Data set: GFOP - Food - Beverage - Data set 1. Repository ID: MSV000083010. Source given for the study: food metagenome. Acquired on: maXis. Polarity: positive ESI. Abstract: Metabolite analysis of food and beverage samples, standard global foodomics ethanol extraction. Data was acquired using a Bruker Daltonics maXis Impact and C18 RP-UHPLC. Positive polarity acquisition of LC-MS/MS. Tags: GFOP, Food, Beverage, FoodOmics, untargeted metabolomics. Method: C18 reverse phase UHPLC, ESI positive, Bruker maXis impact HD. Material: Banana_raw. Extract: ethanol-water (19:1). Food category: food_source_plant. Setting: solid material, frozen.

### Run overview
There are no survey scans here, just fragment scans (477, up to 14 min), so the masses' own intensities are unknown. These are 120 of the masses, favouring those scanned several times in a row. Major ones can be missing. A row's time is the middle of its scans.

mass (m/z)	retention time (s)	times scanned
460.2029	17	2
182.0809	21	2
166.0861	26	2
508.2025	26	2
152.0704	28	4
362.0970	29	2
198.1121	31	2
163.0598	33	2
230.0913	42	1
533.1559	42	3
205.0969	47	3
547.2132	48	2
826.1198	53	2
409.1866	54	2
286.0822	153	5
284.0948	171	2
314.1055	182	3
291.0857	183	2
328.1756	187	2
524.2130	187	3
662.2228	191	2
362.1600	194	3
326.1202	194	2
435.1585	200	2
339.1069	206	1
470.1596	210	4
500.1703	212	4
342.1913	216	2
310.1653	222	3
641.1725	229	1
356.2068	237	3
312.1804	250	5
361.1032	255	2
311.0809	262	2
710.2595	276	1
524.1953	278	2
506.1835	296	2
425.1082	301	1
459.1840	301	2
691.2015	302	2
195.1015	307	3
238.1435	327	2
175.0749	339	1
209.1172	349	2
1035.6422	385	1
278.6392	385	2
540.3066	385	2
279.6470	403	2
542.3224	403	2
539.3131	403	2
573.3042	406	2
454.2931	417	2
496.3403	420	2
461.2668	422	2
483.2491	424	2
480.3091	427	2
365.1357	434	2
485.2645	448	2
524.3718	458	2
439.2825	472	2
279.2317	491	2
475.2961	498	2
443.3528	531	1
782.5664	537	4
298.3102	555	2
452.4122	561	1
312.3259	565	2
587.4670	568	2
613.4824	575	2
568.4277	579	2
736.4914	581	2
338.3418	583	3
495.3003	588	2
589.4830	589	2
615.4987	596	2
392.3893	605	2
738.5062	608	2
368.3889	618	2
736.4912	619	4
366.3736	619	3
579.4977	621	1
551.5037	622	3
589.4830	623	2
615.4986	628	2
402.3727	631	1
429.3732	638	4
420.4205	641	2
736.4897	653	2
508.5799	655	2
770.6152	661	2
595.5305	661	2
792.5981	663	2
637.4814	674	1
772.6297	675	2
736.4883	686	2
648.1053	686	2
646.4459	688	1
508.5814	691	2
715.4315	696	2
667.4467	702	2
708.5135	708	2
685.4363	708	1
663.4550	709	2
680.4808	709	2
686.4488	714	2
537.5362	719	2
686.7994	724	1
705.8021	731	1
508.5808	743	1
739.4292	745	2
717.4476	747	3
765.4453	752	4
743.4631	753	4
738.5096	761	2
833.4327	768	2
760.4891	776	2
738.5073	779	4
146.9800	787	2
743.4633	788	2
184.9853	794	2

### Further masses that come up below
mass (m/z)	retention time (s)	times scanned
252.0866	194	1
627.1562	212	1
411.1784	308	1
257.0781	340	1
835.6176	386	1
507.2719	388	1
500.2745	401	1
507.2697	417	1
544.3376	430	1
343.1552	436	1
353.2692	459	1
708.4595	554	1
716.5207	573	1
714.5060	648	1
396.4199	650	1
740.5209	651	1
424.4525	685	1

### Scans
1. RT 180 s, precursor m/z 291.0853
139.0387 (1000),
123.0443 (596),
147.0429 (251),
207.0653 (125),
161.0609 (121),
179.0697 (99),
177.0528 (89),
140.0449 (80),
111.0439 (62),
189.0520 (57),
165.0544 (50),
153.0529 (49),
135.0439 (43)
Neutral formula C15H14O6 ([M+H]+); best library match epicatechin, SMILES Oc1ccc(C2Oc3cc(O)cc(O)c3CC2O)cc1O. The isomer 3`,4,4`,5,7-Pentahydroxyflavan (Oc1cc(O)c2c(c1)OC(c1ccc(O)c(O)c1)CC2O) fits about as well.
Peak formulas, by exact mass: 123.0443: C7H7O2+; 135.0439: C8H7O2+; 139.0387: C7H7O3+; 165.0544: C9H9O3+; 179.0697: C10H11O3+; 207.0653: C11H11O4+ loss of C4H4O2

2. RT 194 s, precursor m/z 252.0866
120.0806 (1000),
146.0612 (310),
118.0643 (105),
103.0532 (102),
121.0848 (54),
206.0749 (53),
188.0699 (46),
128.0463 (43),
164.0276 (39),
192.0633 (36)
[M+H]+ of C12H13NO5; best candidate, uncertain: n-carboxyacetyl-d-phenylalanine, O=C(O)CC(=O)NC(Cc1ccccc1)C(=O)O. Estimated probability 0.52.
Peak formulas, by exact mass: 103.0532: C8H7+; 118.0643: C8H8N+; 120.0806: C8H10N+; 188.0699: C11H10NO2+ loss of CH2O2 + H2O
Ranked candidates for C12H13NO5 [M+H]+: n-carboxyacetyl-d-phenylalanine, O=C(O)CC(=O)NC(Cc1ccccc1)C(=O)O: 52%; none of these: 48%

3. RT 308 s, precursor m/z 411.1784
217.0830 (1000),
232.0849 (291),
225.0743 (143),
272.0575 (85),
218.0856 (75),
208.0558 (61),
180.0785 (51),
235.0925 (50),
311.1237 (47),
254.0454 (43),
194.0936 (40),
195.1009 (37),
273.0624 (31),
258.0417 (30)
Tentatively Methoxyeugenol, C=CCc1cc(OC)c(O)c(OC)c1 or a related isomer (C11H14O3, [2M+Na]+). Another ion of the same compound would help confirm this. Estimated probability 0.64.
Peak formulas, by exact mass: 217.0830: C11H14NaO3+; 232.0849: C15H13NaO+•; 235.0925: C11H16NaO4+; 311.1237: C17H20NaO4+

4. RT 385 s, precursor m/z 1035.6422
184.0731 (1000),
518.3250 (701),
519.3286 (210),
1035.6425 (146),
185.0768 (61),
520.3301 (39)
Probably LPC 18:3, C26H48NO7P, as [2M+H]+. Another ion of the same compound would help confirm this. Estimated probability 0.71.
Peak formulas, by exact mass: 184.0731: C5H15NO4P+; 1035.6425: precursor

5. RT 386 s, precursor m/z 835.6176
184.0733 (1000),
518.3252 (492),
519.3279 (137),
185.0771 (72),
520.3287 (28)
Tentatively the lipid PC 36:2;O2 (C44H84NO10P, [M+NH4]+). Estimated probability 0.61.
Peak formulas, by exact mass: 184.0733: C5H15NO4P+; 518.3252: C26H49NO7P+

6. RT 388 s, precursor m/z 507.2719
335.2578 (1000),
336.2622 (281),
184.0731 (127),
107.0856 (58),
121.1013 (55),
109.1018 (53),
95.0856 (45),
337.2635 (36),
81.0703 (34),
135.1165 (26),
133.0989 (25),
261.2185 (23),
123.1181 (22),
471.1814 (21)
Probably LPG 18:3, C24H43O9P, as [M+H]+. Estimated probability 0.74.
Peak formulas, by exact mass: 95.0856: C7H11+; 107.0856: C8H11+; 109.1018: C8H13+; 121.1013: C9H13+; 335.2578: C21H35O3+

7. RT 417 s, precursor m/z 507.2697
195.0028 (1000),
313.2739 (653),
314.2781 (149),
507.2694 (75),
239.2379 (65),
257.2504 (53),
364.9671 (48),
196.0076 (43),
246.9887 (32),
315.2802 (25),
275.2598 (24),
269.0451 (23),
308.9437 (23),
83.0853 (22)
Probably LPG 16:0, C22H45O9P, as [M+Na]+. Estimated probability 0.85.
Peak formulas, by exact mass: 195.0028: C3H9NaO6P+; 239.2379: C16H31O+; 313.2739: C19H37O3+; 507.2694: precursor

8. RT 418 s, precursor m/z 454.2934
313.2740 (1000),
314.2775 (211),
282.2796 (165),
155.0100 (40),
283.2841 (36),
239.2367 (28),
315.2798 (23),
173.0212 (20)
lysophosphatidylethanolamine; LPE 16:0; C21H44NO7P; [M+H]+.
Peak formulas, by exact mass: 282.2796: C18H36NO+; 313.2740: C19H37O3+

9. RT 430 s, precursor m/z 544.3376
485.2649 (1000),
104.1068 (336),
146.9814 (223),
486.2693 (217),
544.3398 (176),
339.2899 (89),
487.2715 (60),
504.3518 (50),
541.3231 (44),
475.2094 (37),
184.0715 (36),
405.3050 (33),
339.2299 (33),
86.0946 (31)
[M+Na]+ of C26H52NO7P. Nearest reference: LPC 18:1; the fit is partial. The chain is known only by its carbons and double bonds.
Peak formulas, by exact mass: 104.1068: C5H14NO+; 146.9814: C2H5NaO4P+; 339.2899: C21H39O3+; 485.2649: C23H43NaO7P+ loss of C3H9N; 544.3398: precursor

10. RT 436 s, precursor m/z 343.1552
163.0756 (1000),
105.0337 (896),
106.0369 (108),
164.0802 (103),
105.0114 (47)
[M+H]+ of C20H22O5; best candidate, uncertain: Di(propylene glycol) dibenzoate, CC(COCC(C)OC(=O)c1ccccc1)OC(=O)c1ccccc1. Estimated probability 0.61.
Peak formulas, by exact mass: 105.0337: C7H5O+; 163.0756: C10H11O2+
Ranked candidates for C20H22O5 [M+H]+: Di(propylene glycol) dibenzoate, CC(COCC(C)OC(=O)c1ccccc1)OC(=O)c1ccccc1: 61%; 2-(2-benzoyloxypropoxy)propyl benzoate, CC(COC(=O)c1ccccc1)OCC(C)OC(=O)c1ccccc1: 11%; 3-(3-benzoyloxypropoxy)propyl benzoate, O=C(OCCCOCCCOC(=O)c1ccccc1)c1ccccc1: 10%; 2-(1-benzoyloxypropan-2-yloxy)propyl benzoate, CC(COC(=O)c1ccccc1)OC(C)COC(=O)c1ccccc1: 9%; none of these: 9%

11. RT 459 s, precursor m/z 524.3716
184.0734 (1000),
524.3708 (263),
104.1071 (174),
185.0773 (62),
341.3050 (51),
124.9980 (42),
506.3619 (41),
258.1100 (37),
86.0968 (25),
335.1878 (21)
Fragments are those of a lysophosphatidylcholine. Mass fits LPC 18:0, C26H54NO7P, as [M+H]+.
Peak formulas, by exact mass: 104.1071: C5H14NO+; 184.0734: C5H15NO4P+; 341.3050: C21H41O3+; 506.3619: C26H53NO6P+ loss of H2O; 524.3708: precursor

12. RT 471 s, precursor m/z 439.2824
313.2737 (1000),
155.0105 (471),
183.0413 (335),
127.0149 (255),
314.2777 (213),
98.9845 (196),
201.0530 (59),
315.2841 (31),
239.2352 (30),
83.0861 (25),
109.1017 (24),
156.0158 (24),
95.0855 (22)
Tentatively CCCCCCCCCCCCCCCC(=O)OCC(O)COP(=O)(O)OCC or a related isomer (C21H43O7P, [M+H]+). Estimated probability 0.69.
Peak formulas, by exact mass: 98.9845: H4O4P+; 127.0149: C2H8O4P+; 155.0105: C3H8O5P+; 183.0413: C5H12O5P+; 201.0530: C5H14O6P+; 313.2737: C19H37O3+

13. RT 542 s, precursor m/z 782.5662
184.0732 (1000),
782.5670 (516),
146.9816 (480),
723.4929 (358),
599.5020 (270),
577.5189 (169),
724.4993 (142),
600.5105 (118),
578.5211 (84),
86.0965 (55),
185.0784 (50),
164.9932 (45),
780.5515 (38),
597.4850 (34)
Level 3: C42H82NO8P | [M+Na]+ | PC 34:1 or isomer. Sum composition; the individual chains are not resolved.
Peak formulas, by exact mass: 86.0965: C5H12N+; 146.9816: C2H5NaO4P+; 723.4929: C39H73NaO8P+ loss of C3H9N; 782.5670: precursor

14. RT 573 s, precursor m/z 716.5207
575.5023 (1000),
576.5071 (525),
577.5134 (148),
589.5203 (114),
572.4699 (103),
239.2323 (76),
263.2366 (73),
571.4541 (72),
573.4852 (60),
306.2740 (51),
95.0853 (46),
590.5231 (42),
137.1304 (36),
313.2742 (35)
[M+H]+ of PE 34:2, C39H74NO8P (rule-based lipid annotation).
Peak formulas, by exact mass: 95.0853: C7H11+; 263.2366: C18H31O+; 572.4699: C36H62NO4+; 573.4852: C37H65O4+; 575.5023: C37H67O4+; 589.5203: C38H69O4+

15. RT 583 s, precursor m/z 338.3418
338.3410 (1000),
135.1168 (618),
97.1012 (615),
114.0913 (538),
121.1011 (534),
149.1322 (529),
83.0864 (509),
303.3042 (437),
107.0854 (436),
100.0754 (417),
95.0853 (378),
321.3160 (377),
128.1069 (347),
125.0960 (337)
FA 22:1 amide, C22H43NO, [M+H]+ (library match).
Peak formulas, by exact mass: 83.0864: C6H11+; 95.0853: C7H11+; 97.1012: C7H13+; 100.0754: C5H10NO+; 107.0854: C8H11+; 114.0913: C6H12NO+; 121.1011: C9H13+; 125.0960: C8H13O+; 128.1069: C7H14NO+; 135.1168: C10H15+; 149.1322: C11H17+; 303.3042: C22H39+ loss of H2O + NH3; 321.3160: C22H41O+ loss of NH3; 338.3410: precursor

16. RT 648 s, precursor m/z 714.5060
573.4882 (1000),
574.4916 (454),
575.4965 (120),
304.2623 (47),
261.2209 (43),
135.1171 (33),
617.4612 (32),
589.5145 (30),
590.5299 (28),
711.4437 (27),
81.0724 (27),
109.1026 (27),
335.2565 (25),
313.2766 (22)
PE 34:3, C39H72NO8P, [M+H]+; phosphatidylethanolamine by its class-specific fragments. Only the total of carbons and double bonds is known.
Peak formulas, by exact mass: 261.2209: C18H29O+; 304.2623: C20H34NO+; 573.4882: C37H65O4+

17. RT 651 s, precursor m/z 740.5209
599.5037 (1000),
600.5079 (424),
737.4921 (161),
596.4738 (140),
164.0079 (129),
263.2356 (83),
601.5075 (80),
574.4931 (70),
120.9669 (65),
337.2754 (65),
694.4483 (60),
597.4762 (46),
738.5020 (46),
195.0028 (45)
[M+H]+ of PE 36:4, C41H74NO8P (rule-based lipid annotation).
Peak formulas, by exact mass: 263.2356: C18H31O+; 337.2754: C21H37O3+; 574.4931: C33H69NO4P+; 599.5037: C39H67O4+

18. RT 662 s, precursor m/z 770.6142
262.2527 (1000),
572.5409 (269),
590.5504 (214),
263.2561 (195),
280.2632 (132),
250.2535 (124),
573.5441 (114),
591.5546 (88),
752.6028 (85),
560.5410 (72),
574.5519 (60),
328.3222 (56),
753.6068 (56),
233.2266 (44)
Lipid HexCer 38:2;O3 (C44H83NO9, [M+H]+); chains and positions are not fixed. Estimated probability 0.99.
Peak formulas, by exact mass: 233.2266: C17H29+; 250.2535: C17H32N+; 262.2527: C18H32N+; 280.2632: C18H34NO+; 328.3222: C20H42NO2+; 560.5410: C37H70NO2+; 572.5409: C38H70NO2+; 590.5504: C38H72NO3+; 752.6028: C44H82NO8+ loss of H2O

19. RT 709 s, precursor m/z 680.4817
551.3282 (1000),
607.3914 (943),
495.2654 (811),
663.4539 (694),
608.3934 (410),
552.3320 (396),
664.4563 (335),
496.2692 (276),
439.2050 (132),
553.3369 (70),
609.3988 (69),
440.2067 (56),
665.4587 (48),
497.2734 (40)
[M+NH4]+ of C42H63O4P, probably Tris(2,4-di-tert-butylphenyl)phosphate, CC(C)(C)c1ccc(OP(=O)(Oc2ccc(C(C)(C)C)cc2C(C)(C)C)Oc2ccc(C(C)(C)C)cc2C(C)(C)C)c(C(C)(C)C)c1. Estimated probability 0.80.
Peak formulas, by exact mass: 439.2050: C26H32O4P+; 495.2654: C30H40O4P+; 551.3282: C34H48O4P+; 607.3914: C38H56O4P+ loss of C4H11N; 663.4539: C42H64O4P+ loss of NH3
Ranked candidates for C42H63O4P [M+NH4]+: Tris(2,4-di-tert-butylphenyl)phosphate, CC(C)(C)c1ccc(OP(=O)(Oc2ccc(C(C)(C)C)cc2C(C)(C)C)Oc2ccc(C(C)(C)C)cc2C(C)(C)C)c(C(C)(C)C)c1: 80%; none of these: 20%

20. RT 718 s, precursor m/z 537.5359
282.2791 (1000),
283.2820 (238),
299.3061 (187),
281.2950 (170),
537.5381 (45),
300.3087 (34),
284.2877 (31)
Tentatively N-[2-(hexadecanoylamino)ethyl]hexadecanamide, CCCCCCCCCCCCCCCC(=O)NCCNC(=O)CCCCCCCCCCCCCCC or a related isomer (C34H68N2O2, [M+H]+). Estimated probability 0.68. Class: Fatty Acyls.
Peak formulas, by exact mass: 281.2950: C18H37N2+; 282.2791: C18H36NO+; 299.3061: C18H39N2O+; 537.5381: precursor

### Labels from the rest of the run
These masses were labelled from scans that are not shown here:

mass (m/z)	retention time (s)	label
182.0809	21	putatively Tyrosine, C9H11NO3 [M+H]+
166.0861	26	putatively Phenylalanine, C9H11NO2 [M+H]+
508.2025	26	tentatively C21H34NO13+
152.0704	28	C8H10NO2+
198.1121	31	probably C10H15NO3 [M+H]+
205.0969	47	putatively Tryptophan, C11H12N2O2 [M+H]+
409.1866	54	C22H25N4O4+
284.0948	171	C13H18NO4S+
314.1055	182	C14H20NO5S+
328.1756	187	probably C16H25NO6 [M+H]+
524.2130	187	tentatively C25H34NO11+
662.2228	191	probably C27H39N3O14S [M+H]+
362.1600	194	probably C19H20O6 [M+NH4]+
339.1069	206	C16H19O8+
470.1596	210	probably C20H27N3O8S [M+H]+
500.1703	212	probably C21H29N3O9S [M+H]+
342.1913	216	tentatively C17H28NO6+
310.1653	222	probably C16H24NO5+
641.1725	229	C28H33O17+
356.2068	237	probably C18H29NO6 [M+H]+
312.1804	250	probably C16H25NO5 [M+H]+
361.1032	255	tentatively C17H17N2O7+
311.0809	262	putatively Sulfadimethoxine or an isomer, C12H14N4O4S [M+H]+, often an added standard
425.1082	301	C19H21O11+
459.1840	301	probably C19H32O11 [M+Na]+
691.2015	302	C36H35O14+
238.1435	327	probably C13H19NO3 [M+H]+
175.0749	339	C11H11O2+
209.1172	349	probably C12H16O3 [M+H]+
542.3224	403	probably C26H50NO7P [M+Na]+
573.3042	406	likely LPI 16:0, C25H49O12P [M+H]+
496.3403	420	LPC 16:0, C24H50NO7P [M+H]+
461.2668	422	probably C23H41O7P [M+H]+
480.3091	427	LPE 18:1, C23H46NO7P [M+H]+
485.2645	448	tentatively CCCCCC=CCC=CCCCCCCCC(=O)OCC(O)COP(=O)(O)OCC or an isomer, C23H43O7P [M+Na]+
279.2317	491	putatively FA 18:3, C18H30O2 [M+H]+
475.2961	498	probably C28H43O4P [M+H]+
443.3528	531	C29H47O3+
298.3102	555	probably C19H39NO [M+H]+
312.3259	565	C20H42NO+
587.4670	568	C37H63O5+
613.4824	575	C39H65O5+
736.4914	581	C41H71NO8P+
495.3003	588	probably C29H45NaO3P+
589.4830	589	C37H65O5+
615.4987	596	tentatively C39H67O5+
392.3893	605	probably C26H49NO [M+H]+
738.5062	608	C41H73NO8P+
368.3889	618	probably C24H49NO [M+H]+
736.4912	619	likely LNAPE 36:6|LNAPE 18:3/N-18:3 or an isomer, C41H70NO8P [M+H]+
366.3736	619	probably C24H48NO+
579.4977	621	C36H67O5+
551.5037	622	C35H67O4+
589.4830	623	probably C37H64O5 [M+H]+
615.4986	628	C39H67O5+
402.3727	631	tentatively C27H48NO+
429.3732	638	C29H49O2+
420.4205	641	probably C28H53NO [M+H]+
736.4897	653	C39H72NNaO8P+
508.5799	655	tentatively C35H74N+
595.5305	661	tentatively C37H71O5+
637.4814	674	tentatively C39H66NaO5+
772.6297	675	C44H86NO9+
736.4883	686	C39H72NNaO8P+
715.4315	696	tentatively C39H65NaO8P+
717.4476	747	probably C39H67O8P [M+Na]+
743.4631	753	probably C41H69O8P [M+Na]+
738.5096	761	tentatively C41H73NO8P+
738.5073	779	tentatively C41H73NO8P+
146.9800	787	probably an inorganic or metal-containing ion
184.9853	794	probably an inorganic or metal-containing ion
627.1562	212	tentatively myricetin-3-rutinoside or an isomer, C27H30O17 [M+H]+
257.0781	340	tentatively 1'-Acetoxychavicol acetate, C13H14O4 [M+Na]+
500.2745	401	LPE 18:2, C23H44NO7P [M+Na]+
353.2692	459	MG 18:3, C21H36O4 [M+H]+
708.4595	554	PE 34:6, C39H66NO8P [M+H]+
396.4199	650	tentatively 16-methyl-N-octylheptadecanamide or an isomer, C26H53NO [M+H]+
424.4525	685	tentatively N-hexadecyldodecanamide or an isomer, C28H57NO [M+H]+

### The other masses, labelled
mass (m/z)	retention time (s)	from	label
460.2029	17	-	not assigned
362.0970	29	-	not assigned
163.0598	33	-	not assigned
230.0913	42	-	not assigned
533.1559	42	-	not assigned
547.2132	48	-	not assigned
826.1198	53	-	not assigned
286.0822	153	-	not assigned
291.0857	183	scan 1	putatively epicatechin or an isomer, C15H14O6 [M+H]+
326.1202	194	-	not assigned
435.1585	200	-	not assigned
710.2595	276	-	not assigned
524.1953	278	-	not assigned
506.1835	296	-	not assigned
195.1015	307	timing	probably [M+H]+ of the molecule that gives 411.1784 (tentatively Methoxyeugenol or an isomer)
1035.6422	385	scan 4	likely LPC 18:3, C26H48NO7P [2M+H]+
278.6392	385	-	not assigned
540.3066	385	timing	probably [M+Na]+ of the molecule that gives 1035.6422 (likely LPC 18:3)
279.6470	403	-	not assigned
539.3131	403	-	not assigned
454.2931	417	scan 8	LPE 16:0, C21H44NO7P [M+H]+
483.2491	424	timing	probably [M+Na]+ of the molecule that gives 461.2668 (C23H41O7P)
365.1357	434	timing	probably [M+Na]+ of the molecule that gives 343.1552 (tentatively Di(propylene glycol) dibenzoate), usually a lab contaminant
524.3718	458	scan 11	LPC 18:0, C26H54NO7P [M+H]+
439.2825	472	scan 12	tentatively CCCCCCCCCCCCCCCC(=O)OCC(O)COP(=O)(O)OCC or an isomer, C21H43O7P [M+H]+
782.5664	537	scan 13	tentatively PC 34:1 or an isomer, C42H82NO8P [M+Na]+
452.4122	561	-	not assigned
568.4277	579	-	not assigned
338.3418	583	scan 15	putatively FA 22:1 amide, C22H43NO [M+H]+, usually a lab contaminant
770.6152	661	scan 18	HexCer 38:2;O3, C44H83NO9 [M+H]+
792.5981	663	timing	probably [M+Na]+ of the molecule that gives 770.6152 (HexCer 38:2;O3)
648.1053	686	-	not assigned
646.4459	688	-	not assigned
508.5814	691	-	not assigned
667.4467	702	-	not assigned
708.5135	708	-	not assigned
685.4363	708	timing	probably [M+Na]+ of the molecule that gives 680.4808 (likely Tris(2,4-di-tert-butylphenyl)phosphate), usually a lab contaminant
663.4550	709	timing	probably [M+H]+ of the molecule that gives 680.4808 (likely Tris(2,4-di-tert-butylphenyl)phosphate), usually a lab contaminant
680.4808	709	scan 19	likely Tris(2,4-di-tert-butylphenyl)phosphate, C42H63O4P [M+NH4]+, usually a lab contaminant
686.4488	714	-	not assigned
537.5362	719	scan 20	tentatively N-[2-(hexadecanoylamino)ethyl]hexadecanamide or an isomer, C34H68N2O2 [M+H]+, usually a lab contaminant
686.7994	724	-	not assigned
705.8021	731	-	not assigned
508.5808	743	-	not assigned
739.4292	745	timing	probably [M+2Na-H]+ of the molecule that gives 717.4476 (C39H67O8P)
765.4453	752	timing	probably [M+2Na-H]+ of the molecule that gives 743.4631 (C41H69O8P)
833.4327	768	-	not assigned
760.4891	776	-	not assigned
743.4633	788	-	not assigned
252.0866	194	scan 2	tentatively n-carboxyacetyl-d-phenylalanine, C12H13NO5 [M+H]+
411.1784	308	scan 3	tentatively Methoxyeugenol or an isomer, C11H14O3 [2M+Na]+
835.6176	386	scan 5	tentatively PC 36:2;O2, C44H84NO10P [M+NH4]+
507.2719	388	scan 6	likely LPG 18:3, C24H43O9P [M+H]+
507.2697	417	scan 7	likely LPG 16:0, C22H45O9P [M+Na]+
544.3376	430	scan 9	tentatively LPC 18:1 or an isomer, C26H52NO7P [M+Na]+
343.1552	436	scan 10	tentatively Di(propylene glycol) dibenzoate, C20H22O5 [M+H]+, usually a lab contaminant
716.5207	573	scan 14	PE 34:2, C39H74NO8P [M+H]+
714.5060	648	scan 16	PE 34:3, C39H72NO8P [M+H]+
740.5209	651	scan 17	PE 36:4, C41H74NO8P [M+H]+

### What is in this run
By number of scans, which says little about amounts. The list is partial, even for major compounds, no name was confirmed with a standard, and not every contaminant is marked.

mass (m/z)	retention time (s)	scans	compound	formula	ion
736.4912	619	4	likely LNAPE 36:6|LNAPE 18:3/N-18:3 or an isomer	C41H70NO8P	[M+H]+
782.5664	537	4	tentatively PC 34:1 or an isomer	C42H82NO8P	[M+Na]+
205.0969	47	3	putatively Tryptophan	C11H12N2O2	[M+H]+
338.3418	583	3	putatively FA 22:1 amide, usually a lab contaminant	C22H43NO	[M+H]+
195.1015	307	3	tentatively Methoxyeugenol or an isomer	C11H14O3	probably [M+H]+
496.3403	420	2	LPC 16:0	C24H50NO7P	[M+H]+
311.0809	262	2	putatively Sulfadimethoxine or an isomer, often an added standard	C12H14N4O4S	[M+H]+
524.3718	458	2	LPC 18:0	C26H54NO7P	[M+H]+
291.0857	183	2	putatively epicatechin or an isomer	C15H14O6	[M+H]+
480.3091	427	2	LPE 18:1	C23H46NO7P	[M+H]+
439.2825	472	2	tentatively CCCCCCCCCCCCCCCC(=O)OCC(O)COP(=O)(O)OCC or an isomer	C21H43O7P	[M+H]+
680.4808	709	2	likely Tris(2,4-di-tert-butylphenyl)phosphate, usually a lab contaminant	C42H63O4P	[M+NH4]+
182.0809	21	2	putatively Tyrosine	C9H11NO3	[M+H]+
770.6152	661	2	HexCer 38:2;O3	C44H83NO9	[M+H]+
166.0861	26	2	putatively Phenylalanine	C9H11NO2	[M+H]+
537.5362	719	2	tentatively N-[2-(hexadecanoylamino)ethyl]hexadecanamide or an isomer, usually a lab contaminant	C34H68N2O2	[M+H]+
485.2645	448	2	tentatively CCCCCC=CCC=CCCCCCCCC(=O)OCC(O)COP(=O)(O)OCC or an isomer	C23H43O7P	[M+Na]+
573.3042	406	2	likely LPI 16:0	C25H49O12P	[M+H]+
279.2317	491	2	putatively FA 18:3	C18H30O2	[M+H]+
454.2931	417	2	LPE 16:0	C21H44NO7P	[M+H]+
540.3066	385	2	likely LPC 18:3	C26H48NO7P	probably [M+Na]+
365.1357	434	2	tentatively Di(propylene glycol) dibenzoate, usually a lab contaminant	C20H22O5	probably [M+Na]+
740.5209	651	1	PE 36:4	C41H74NO8P	[M+H]+
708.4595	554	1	PE 34:6	C39H66NO8P	[M+H]+
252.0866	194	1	tentatively n-carboxyacetyl-d-phenylalanine	C12H13NO5	[M+H]+
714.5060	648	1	PE 34:3	C39H72NO8P	[M+H]+
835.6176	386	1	tentatively PC 36:2;O2	C44H84NO10P	[M+NH4]+
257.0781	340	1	tentatively 1'-Acetoxychavicol acetate	C13H14O4	[M+Na]+
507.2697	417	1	likely LPG 16:0	C22H45O9P	[M+Na]+
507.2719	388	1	likely LPG 18:3	C24H43O9P	[M+H]+
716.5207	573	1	PE 34:2	C39H74NO8P	[M+H]+
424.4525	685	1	tentatively N-hexadecyldodecanamide or an isomer	C28H57NO	[M+H]+
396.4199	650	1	tentatively 16-methyl-N-octylheptadecanamide or an isomer	C26H53NO	[M+H]+
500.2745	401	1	LPE 18:2	C23H44NO7P	[M+Na]+
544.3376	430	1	tentatively LPC 18:1 or an isomer	C26H52NO7P	[M+Na]+
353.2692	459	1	MG 18:3	C21H36O4	[M+H]+
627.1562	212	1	tentatively myricetin-3-rutinoside or an isomer	C27H30O17	[M+H]+